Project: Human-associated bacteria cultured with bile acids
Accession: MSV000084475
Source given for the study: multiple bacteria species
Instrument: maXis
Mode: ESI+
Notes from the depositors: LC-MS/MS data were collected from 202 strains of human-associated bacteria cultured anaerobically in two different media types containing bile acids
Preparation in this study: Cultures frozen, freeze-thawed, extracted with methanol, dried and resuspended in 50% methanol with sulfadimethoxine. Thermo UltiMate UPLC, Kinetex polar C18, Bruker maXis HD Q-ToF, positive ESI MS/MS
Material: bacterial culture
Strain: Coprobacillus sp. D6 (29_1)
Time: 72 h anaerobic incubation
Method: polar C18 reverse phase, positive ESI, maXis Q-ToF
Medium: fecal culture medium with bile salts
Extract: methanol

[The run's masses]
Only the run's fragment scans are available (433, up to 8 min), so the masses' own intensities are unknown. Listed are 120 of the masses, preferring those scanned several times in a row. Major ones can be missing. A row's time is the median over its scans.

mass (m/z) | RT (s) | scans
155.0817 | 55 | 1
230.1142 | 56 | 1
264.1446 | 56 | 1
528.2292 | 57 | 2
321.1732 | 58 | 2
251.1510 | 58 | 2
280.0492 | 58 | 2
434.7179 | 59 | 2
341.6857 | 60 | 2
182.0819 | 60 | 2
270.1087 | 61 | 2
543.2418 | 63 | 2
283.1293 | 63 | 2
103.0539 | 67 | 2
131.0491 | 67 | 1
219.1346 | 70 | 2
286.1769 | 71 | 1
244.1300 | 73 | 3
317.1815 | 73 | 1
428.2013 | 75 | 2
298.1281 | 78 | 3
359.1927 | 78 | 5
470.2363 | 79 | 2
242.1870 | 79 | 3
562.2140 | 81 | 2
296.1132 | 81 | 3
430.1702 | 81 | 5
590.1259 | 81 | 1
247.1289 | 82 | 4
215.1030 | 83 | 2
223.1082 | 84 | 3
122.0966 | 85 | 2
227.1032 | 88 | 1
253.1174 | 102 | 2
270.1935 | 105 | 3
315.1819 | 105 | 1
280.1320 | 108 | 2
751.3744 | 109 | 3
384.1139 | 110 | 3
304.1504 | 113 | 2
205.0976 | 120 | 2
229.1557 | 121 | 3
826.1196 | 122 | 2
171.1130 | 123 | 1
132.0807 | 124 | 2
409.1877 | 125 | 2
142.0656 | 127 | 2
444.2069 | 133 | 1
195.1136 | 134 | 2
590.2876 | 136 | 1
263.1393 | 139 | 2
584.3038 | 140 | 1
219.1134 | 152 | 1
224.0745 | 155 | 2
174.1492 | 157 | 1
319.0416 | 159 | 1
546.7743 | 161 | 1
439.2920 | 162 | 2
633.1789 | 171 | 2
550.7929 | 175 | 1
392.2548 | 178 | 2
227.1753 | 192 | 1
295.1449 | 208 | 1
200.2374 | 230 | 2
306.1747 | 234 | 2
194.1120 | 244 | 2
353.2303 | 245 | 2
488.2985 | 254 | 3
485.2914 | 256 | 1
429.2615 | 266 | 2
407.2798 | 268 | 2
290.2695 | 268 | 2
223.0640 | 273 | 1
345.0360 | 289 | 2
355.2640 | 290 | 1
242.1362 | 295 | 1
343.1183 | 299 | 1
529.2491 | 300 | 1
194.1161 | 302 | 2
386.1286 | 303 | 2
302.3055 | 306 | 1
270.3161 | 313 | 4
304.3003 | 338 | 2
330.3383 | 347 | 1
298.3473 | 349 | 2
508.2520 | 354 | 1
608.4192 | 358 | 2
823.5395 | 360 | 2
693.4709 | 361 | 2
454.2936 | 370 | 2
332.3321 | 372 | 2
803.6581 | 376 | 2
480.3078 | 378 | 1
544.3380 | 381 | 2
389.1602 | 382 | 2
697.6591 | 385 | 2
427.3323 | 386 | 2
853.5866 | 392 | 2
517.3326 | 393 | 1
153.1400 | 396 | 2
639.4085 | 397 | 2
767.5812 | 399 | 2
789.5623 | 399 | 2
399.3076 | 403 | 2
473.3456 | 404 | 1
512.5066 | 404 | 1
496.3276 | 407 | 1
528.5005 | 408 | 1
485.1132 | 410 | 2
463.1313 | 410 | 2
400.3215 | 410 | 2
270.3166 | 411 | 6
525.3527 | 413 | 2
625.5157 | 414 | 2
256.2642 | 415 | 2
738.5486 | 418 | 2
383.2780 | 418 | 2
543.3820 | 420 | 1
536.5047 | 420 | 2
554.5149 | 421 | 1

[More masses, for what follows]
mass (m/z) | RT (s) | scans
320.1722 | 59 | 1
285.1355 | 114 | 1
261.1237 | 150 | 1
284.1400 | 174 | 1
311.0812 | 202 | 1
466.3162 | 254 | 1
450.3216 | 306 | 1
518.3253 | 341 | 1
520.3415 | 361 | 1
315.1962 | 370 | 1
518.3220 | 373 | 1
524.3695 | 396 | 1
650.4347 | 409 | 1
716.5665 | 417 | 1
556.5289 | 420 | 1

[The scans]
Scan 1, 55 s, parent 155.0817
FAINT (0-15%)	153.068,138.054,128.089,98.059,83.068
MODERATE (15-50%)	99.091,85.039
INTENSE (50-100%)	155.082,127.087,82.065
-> Likely Cyclo-prolylglycine, O=C1NCC(=O)N2CCCC12 or a close isomer (C7H10N2O2, [M+H]+). Likely class: Carboxylic acids and derivatives.
Annotated peaks:
m/z 82.065 C5H8N+ (C2H3NO2 lost)
m/z 85.039 C3H5N2O+ (C4H6O lost)
m/z 99.091 C5H11N2+ (C2O2 lost)
m/z 127.087 C6H11N2O+ (CO lost)
m/z 138.054 C7H8NO2+ (NH3 lost)
m/z 155.082 C7H11N2O2+ precursor

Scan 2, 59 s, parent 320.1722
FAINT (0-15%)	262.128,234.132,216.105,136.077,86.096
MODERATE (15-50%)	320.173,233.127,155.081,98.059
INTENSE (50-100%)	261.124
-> [M+H]+ of C15H21N5O3; a weak lead is N=C(N)NCCCC1NC(=O)C(Cc2ccc(O)cc2)NC1=O or something close to it.
Annotated peaks:
m/z 86.096 C5H12N+
m/z 98.059 C5H8NO+
m/z 136.077 C8H10NO+ (C7H12N4O2 lost)
m/z 155.081 C7H11N2O2+ (C8H11N3O lost)
m/z 261.124 C14H17N2O3+ (CH5N3 lost)
m/z 320.173 C15H22N5O3+ precursor

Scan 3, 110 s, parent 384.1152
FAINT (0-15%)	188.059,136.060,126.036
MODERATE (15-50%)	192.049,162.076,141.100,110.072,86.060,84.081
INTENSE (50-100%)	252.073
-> [M+H]+ of C14H17N5O8, probably S-N6-succinyladenosine, O=C(O)CC(Nc1ncnc2c1ncn2C1OC(CO)C(O)C1O)C(=O)O.
Ranked candidates for C14H17N5O8 [M+H]+:
0.87 S-N6-succinyladenosine, O=C(O)CC(Nc1ncnc2c1ncn2C1OC(CO)C(O)C1O)C(=O)O
0.13 not listed
Annotated peaks:
m/z 84.081 C5H10N+
m/z 86.060 C4H8NO+
m/z 110.072 C5H8N3+
m/z 136.060 C4H10NO4+
m/z 188.059 C10H8N2O2+•
m/z 252.073 C9H10N5O4+ (piece *n1cnc2c(NC(CC(=O)O)C(=O)O)ncnc21)

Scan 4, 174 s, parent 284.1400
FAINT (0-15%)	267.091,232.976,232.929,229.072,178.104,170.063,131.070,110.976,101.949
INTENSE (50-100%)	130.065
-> [M+H]+ of C16H17N3O2; a weak lead is cyclo(L-Trp-L-Pro), O=C1NC(Cc2c[nH]c3ccccc23)C(=O)N2CCCC12 or something close to it.
Annotated peaks:
m/z 130.065 C9H8N+ (C7H10N2O2 lost)

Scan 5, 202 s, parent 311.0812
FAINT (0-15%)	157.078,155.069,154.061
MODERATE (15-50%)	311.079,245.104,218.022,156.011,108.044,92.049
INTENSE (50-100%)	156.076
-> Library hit: Sulfadimethoxine; C12H14N4O4S; [M+H]+; COc1cc(NS(=O)(=O)c2ccc(N)cc2)nc(OC)n1. Alternative with the same formula: Sulfadoxine (COc1ncnc(NS(=O)(=O)c2ccc(N)cc2)c1OC). (Benzenoids > Benzene and substituted derivatives).
Annotated peaks:
m/z 92.049 C6H6N+
m/z 108.044 C6H6NO+
m/z 154.061 C6H8N3O2+ (C6H7NO2S lost)
m/z 156.011 C6H6NO2S+ (C6H9N3O2 lost)
m/z 156.076 C6H10N3O2+ (C6H5NO2S lost)
m/z 218.022 C6H8N3O4S+ (C6H7N lost)
m/z 245.104 C12H13N4O2+ (H2O2S lost)
m/z 311.079 C12H15N4O4S+ precursor

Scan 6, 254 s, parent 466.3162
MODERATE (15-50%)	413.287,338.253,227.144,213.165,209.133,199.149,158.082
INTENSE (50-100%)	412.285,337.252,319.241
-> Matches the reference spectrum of glycocholic acid. Formula C26H43NO6, ion [M+H]+, structure CC(CCC(O)=NCC(=O)O)C1CCC2C3C(O)CC4CC(O)CCC4(C)C3CC(O)C12C. Belongs to Lipids and lipid-like molecules > Steroids and steroid derivatives.
Annotated peaks:
m/z 158.082 C7H12NO3+ (piece *C(C)CCC(O)=NCC(=O)O)
m/z 199.149 C15H19+
m/z 209.133 C16H17+
m/z 213.165 C16H21+
m/z 227.144 C16H19O+
m/z 319.241 C24H31+
m/z 337.252 C24H33O+
m/z 412.285 C26H38NO3+ (3 H2O lost)

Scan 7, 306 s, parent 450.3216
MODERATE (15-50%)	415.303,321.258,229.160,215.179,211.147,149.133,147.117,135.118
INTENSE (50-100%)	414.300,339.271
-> [M+H]+ of C26H43NO5: glycodeoxycholic acid, CC(CCC(=O)NCC(=O)O)C1CCC2C3CCC4CC(O)CCC4(C)C3CC(O)C12C, or an isomer much like it. Likely class: Steroids and steroid derivatives.
Ranked candidates for C26H43NO5 [M+H]+:
0.47 glycodeoxycholic acid, CC(CCC(=O)NCC(=O)O)C1CCC2C3CCC4CC(O)CCC4(C)C3CC(O)C12C
0.11 Glycoursodeoxycholic acid, CC(CCC(=O)NCC(=O)O)C1CCC2C3C(O)CC4CC(O)CCC4(C)C3CCC12C
0.05 Glycohyodeoxycholic acid, CC(CCC(=O)NCC(=O)O)C1CCC2C3CC(O)C4CC(O)CCC4(C)C3CCC12C
0.37 not listed
Annotated peaks:
m/z 135.118 C10H15+
m/z 147.117 C11H15+
m/z 149.133 C11H17+
m/z 211.147 C16H19+
m/z 215.179 C16H23+
m/z 229.160 C16H21O+
m/z 321.258 C24H33+
m/z 414.300 C26H40NO3+ (2 H2O lost)

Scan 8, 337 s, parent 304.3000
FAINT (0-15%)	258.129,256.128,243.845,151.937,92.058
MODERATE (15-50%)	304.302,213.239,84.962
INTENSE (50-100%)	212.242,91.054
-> [M]+ of C21H38N; a weak lead is Benzododecinium, CCCCCCCCCCCC[N+](C)(C)Cc1ccccc1 or something close to it. Much of the strong signal is not assigned to this ion.

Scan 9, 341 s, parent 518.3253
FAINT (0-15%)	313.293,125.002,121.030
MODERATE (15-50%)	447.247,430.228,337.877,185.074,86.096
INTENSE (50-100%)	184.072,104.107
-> [M+H]+ of LPC 18:3, C26H48NO7P (rule-based lipid annotation). The chain is known only by its carbons and double bonds.
Annotated peaks:
m/z 86.096 C5H12N+
m/z 104.107 C5H14NO+
m/z 184.072 C5H15NO4P+

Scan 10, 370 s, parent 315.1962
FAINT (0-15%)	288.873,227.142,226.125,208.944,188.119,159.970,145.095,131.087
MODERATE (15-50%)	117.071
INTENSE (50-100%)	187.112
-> [M+H]+ of C20H26O3; a weak lead is CC(C)c1ccc2c(c1)C(=O)CC1C(C)(C(=O)O)CCCC21C or something close to it.
Ranked candidates for C20H26O3 [M+H]+:
0.45 CC(C)c1ccc2c(c1)C(=O)CC1C(C)(C(=O)O)CCCC21C
0.55 not listed
Annotated peaks:
m/z 187.112 C13H15O+ (C7H12O2 lost)
m/z 188.119 C13H16O+•
m/z 227.142 C16H19O+ (C4H8O2 lost)

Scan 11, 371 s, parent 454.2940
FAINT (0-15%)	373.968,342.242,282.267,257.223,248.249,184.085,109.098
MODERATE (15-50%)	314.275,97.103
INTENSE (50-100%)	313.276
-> Fragments are those of a lysophosphatidylethanolamine. Mass fits LPE 16:0, C21H44NO7P, as [M+H]+.
Annotated peaks:
m/z 342.242 C15H37NO5P+ (C6H8O2 lost)

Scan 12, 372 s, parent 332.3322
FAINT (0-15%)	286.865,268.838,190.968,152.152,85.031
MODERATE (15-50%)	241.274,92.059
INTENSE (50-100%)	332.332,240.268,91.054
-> Likely Benzyl-dimethyl-tetradecylammonium, CCCCCCCCCCCCCC[N+](C)(C)Cc1ccccc1 or a close isomer (C23H42N, [M]+). This scan alone may not settle the call.
Ranked candidates for C23H42N [M]+:
0.35 Benzyl-dimethyl-tetradecylammonium, CCCCCCCCCCCCCC[N+](C)(C)Cc1ccccc1
0.03 benzyl-dodecyl-methyl-propylazanium, CCCCCCCCCCCC[N+](C)(CCC)Cc1ccccc1
0.62 not listed
Annotated peaks:
m/z 91.054 C7H7+
m/z 240.268 C16H34N+ (C7H8 lost)
m/z 332.332 C23H42N+ precursor

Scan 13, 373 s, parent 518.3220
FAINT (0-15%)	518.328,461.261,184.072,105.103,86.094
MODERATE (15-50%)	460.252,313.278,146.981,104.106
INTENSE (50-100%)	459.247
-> Lipid LPC 16:0 (C24H50NO7P, [M+Na]+); chains and positions are not fixed.
Annotated peaks:
m/z 104.106 C5H14NO+
m/z 146.981 C2H5NaO4P+
m/z 313.278 C22H35N+•
m/z 459.247 C21H41NaO7P+ (C3H9N lost)
m/z 461.261 C21H43NaO7P+ (C3H7N lost)

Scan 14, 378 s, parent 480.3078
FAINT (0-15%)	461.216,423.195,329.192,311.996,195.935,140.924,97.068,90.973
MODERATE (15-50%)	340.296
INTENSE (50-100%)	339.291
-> lysophosphatidylethanolamine; LPE 18:1; C23H46NO7P; [M+H]+.

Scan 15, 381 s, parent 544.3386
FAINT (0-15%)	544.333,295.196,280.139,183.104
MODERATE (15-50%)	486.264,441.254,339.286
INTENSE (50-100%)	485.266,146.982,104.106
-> Lipid LPC 18:1 (C26H52NO7P, [M+Na]+); chains and positions are not fixed. Another ion of the same compound would help confirm this.
Annotated peaks:
m/z 104.106 C5H14NO+
m/z 146.982 C2H5NaO4P+
m/z 339.286 C19H40NaO3+
m/z 485.266 C23H43NaO7P+ (C3H9N lost)
m/z 544.333 C26H52NNaO7P+ precursor

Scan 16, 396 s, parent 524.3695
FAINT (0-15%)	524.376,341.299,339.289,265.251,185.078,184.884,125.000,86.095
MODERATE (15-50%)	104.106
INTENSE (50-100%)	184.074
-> Fragments are those of a lysophosphatidylcholine. Mass fits LPC 18:0, C26H54NO7P, as [M+H]+.
Annotated peaks:
m/z 184.074 C5H15NO4P+
m/z 524.376 C26H55NO7P+ precursor

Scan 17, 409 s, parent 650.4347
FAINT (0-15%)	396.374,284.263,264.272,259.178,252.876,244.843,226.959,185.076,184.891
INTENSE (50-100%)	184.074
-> A weak lead: PC 25:1;O, C33H64NO9P, [M+H]+. This scan alone may not settle the call.
Annotated peaks:
m/z 184.074 C5H15NO4P+
m/z 226.959 C4H4O9P+

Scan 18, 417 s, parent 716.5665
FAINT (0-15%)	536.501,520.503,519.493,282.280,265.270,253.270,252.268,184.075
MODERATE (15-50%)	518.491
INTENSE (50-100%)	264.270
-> Likely the lipid HexCer 34:1;O3 (C40H77NO9, [M+H]+).
Annotated peaks:
m/z 184.075 C12H10NO+
m/z 252.268 C17H34N+
m/z 264.270 C18H34N+
m/z 282.280 C18H36NO+
m/z 518.491 C34H64NO2+ (C6H14O7 lost)
m/z 536.501 C34H66NO3+ (C6H12O6 lost)

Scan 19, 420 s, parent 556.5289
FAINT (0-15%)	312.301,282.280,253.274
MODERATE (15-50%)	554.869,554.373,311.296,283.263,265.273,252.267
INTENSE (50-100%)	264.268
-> A weak lead: Cer 34:0;O3, C34H69NO4, [M+H]+.
Annotated peaks:
m/z 252.267 C17H34N+
m/z 264.268 C18H34N+
m/z 282.280 C18H36NO+
m/z 283.263 C18H35O2+
m/z 311.296 C20H39O2+

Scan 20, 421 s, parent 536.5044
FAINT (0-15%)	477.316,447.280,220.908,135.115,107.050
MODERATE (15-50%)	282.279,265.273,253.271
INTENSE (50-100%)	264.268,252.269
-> Cer 18:1;O2/16:1, C34H65NO3, [M+H]+; ceramide by its class-specific fragments. Double-bond positions are not determined.
Annotated peaks:
m/z 252.269 C17H34N+
m/z 264.268 C18H34N+
m/z 282.279 C18H36NO+

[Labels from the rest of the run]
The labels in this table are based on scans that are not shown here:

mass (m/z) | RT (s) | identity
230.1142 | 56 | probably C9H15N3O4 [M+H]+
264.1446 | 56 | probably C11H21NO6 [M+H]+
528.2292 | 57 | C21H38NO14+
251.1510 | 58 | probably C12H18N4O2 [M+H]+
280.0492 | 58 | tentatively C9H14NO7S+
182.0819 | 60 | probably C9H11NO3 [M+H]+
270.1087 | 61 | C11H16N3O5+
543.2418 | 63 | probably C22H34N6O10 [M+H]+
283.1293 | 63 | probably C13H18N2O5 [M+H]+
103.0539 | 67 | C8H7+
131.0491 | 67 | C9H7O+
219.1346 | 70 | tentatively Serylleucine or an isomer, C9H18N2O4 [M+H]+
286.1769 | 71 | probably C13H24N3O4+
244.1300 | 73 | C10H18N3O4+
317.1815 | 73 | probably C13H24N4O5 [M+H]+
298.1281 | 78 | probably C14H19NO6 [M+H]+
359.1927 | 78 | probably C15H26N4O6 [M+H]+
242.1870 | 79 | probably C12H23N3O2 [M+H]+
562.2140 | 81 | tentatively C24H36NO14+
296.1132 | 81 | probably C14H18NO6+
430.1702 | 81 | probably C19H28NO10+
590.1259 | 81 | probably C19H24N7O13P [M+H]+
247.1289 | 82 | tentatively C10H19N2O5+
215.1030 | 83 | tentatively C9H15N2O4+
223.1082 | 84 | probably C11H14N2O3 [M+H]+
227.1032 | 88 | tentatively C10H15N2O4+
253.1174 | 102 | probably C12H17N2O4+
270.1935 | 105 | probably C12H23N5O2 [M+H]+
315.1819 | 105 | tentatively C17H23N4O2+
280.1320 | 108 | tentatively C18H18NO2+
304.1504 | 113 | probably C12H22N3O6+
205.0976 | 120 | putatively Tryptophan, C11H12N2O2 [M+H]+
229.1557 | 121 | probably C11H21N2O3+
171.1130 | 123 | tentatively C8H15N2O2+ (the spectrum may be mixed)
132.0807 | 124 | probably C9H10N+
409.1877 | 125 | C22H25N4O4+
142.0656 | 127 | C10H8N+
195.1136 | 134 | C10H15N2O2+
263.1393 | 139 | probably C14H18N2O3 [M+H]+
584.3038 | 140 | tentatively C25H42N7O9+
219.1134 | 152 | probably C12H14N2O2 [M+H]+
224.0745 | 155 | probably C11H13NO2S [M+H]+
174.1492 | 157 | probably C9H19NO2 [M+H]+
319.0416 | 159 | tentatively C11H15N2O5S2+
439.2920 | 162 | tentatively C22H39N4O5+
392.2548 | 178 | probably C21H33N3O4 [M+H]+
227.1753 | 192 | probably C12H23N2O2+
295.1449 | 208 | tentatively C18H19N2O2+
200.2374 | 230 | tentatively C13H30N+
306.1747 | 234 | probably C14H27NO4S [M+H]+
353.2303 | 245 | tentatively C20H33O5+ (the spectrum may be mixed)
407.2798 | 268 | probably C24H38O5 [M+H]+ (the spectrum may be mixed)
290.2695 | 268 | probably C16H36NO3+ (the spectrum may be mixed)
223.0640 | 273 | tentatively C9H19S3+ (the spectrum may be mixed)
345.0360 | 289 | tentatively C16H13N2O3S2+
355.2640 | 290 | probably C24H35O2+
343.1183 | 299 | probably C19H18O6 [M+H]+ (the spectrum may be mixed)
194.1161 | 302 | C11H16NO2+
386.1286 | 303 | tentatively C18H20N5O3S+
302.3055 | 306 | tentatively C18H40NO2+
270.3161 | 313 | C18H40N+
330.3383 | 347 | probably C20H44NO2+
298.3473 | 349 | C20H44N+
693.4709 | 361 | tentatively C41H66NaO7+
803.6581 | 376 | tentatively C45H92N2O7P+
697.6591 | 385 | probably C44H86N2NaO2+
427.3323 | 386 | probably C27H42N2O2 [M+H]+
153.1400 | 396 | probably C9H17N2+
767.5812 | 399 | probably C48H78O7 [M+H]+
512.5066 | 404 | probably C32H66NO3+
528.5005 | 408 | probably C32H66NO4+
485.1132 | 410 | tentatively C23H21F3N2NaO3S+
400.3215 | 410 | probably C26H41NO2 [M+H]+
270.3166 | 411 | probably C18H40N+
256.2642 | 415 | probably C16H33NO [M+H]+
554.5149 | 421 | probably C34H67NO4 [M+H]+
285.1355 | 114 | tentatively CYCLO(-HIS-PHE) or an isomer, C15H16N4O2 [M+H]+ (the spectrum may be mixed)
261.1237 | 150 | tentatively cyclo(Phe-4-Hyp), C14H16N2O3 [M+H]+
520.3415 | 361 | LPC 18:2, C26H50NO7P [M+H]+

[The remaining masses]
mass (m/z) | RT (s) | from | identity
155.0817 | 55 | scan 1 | likely Cyclo-prolylglycine or an isomer, C7H10N2O2 [M+H]+
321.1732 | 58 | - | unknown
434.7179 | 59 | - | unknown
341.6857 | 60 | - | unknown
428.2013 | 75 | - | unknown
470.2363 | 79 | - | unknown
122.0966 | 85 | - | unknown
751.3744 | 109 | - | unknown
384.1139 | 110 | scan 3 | likely S-N6-succinyladenosine, C14H17N5O8 [M+H]+
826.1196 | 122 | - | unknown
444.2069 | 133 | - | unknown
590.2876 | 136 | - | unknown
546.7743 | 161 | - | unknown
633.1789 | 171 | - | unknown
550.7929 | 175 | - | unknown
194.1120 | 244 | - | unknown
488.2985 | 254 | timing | probably [M+Na]+ of the molecule that gives 466.3162 (putatively glycocholic acid)
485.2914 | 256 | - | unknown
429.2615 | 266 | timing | probably [M+Na]+ of the molecule that gives 407.2798 (C24H38O5)
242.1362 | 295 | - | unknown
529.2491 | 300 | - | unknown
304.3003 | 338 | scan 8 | tentatively Benzododecinium or an isomer, C21H38N [M]+ (the spectrum may be mixed), usually a lab contaminant
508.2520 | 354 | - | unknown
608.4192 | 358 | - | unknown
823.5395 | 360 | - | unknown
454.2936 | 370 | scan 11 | LPE 16:0, C21H44NO7P [M+H]+
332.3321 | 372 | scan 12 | likely Benzyl-dimethyl-tetradecylammonium or an isomer, C23H42N [M]+, usually a lab contaminant
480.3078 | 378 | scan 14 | LPE 18:1, C23H46NO7P [M+H]+
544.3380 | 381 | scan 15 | likely LPC 18:1, C26H52NO7P [M+Na]+
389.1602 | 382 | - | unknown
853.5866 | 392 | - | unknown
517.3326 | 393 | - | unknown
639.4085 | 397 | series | likely an ethoxylated polymer, one of a series 44.026 Da apart in neutral mass
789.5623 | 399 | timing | probably [M+Na]+ of the molecule that gives 767.5812 (C48H78O7)
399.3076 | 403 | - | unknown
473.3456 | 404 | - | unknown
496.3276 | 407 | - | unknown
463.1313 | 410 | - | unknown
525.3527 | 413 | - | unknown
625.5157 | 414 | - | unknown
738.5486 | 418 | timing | probably [M+Na]+ of the molecule that gives 716.5665 (likely HexCer 34:1;O3)
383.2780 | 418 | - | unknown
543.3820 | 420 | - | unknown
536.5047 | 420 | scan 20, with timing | Cer 18:1;O2/16:1, C34H65NO3 [M+H]+, though it may just be [M+H-H2O]+ of the molecule that gives 554.5149 (C34H67NO4)
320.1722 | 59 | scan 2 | tentatively N=C(N)NCCCC1NC(=O)C(Cc2ccc(O)cc2)NC1=O or an isomer, C15H21N5O3 [M+H]+
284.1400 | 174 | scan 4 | tentatively cyclo(L-Trp-L-Pro) or an isomer, C16H17N3O2 [M+H]+
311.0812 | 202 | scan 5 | putatively Sulfadimethoxine or an isomer, C12H14N4O4S [M+H]+, often an added standard
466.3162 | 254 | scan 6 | putatively glycocholic acid, C26H43NO6 [M+H]+
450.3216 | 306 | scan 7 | glycodeoxycholic acid or an isomer, C26H43NO5 [M+H]+
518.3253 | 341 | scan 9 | LPC 18:3, C26H48NO7P [M+H]+
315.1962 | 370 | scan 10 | tentatively CC(C)c1ccc2c(c1)C(=O)CC1C(C)(C(=O)O)CCCC21C or an isomer, C20H26O3 [M+H]+
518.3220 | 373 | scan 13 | LPC 16:0, C24H50NO7P [M+Na]+
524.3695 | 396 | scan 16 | LPC 18:0, C26H54NO7P [M+H]+
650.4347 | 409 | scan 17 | tentatively PC 25:1;O, C33H64NO9P [M+H]+
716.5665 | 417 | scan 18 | likely HexCer 34:1;O3, C40H77NO9 [M+H]+
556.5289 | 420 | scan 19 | tentatively Cer 34:0;O3, C34H69NO4 [M+H]+

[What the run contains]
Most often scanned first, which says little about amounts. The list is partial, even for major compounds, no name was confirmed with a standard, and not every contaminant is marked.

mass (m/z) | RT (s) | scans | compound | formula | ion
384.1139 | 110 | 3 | likely S-N6-succinyladenosine | C14H17N5O8 | [M+H]+
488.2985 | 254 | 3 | putatively glycocholic acid | C26H43NO6 | probably [M+Na]+
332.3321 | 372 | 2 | likely Benzyl-dimethyl-tetradecylammonium or an isomer, usually a lab contaminant | C23H42N | [M]+
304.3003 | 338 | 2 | tentatively Benzododecinium or an isomer (the spectrum may be mixed), usually a lab contaminant | C21H38N | [M]+
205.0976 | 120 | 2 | putatively Tryptophan | C11H12N2O2 | [M+H]+
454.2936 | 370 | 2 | LPE 16:0 | C21H44NO7P | [M+H]+
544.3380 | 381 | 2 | likely LPC 18:1 | C26H52NO7P | [M+Na]+
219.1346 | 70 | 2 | tentatively Serylleucine or an isomer | C9H18N2O4 | [M+H]+
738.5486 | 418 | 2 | likely HexCer 34:1;O3 | C40H77NO9 | probably [M+Na]+
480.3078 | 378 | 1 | LPE 18:1 | C23H46NO7P | [M+H]+
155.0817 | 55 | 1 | likely Cyclo-prolylglycine or an isomer | C7H10N2O2 | [M+H]+
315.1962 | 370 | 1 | tentatively CC(C)c1ccc2c(c1)C(=O)CC1C(C)(C(=O)O)CCCC21C or an isomer | C20H26O3 | [M+H]+
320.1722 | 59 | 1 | tentatively N=C(N)NCCCC1NC(=O)C(Cc2ccc(O)cc2)NC1=O or an isomer | C15H21N5O3 | [M+H]+
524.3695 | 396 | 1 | LPC 18:0 | C26H54NO7P | [M+H]+
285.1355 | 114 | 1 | tentatively CYCLO(-HIS-PHE) or an isomer (the spectrum may be mixed) | C15H16N4O2 | [M+H]+
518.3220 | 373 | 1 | LPC 16:0 | C24H50NO7P | [M+Na]+
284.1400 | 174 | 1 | tentatively cyclo(L-Trp-L-Pro) or an isomer | C16H17N3O2 | [M+H]+
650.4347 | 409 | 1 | tentatively PC 25:1;O | C33H64NO9P | [M+H]+
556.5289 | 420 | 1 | tentatively Cer 34:0;O3 | C34H69NO4 | [M+H]+
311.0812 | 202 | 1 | putatively Sulfadimethoxine or an isomer, often an added standard | C12H14N4O4S | [M+H]+
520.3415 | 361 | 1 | LPC 18:2 | C26H50NO7P | [M+H]+
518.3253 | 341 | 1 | LPC 18:3 | C26H48NO7P | [M+H]+
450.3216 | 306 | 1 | glycodeoxycholic acid or an isomer | C26H43NO5 | [M+H]+
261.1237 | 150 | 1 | tentatively cyclo(Phe-4-Hyp) | C14H16N2O3 | [M+H]+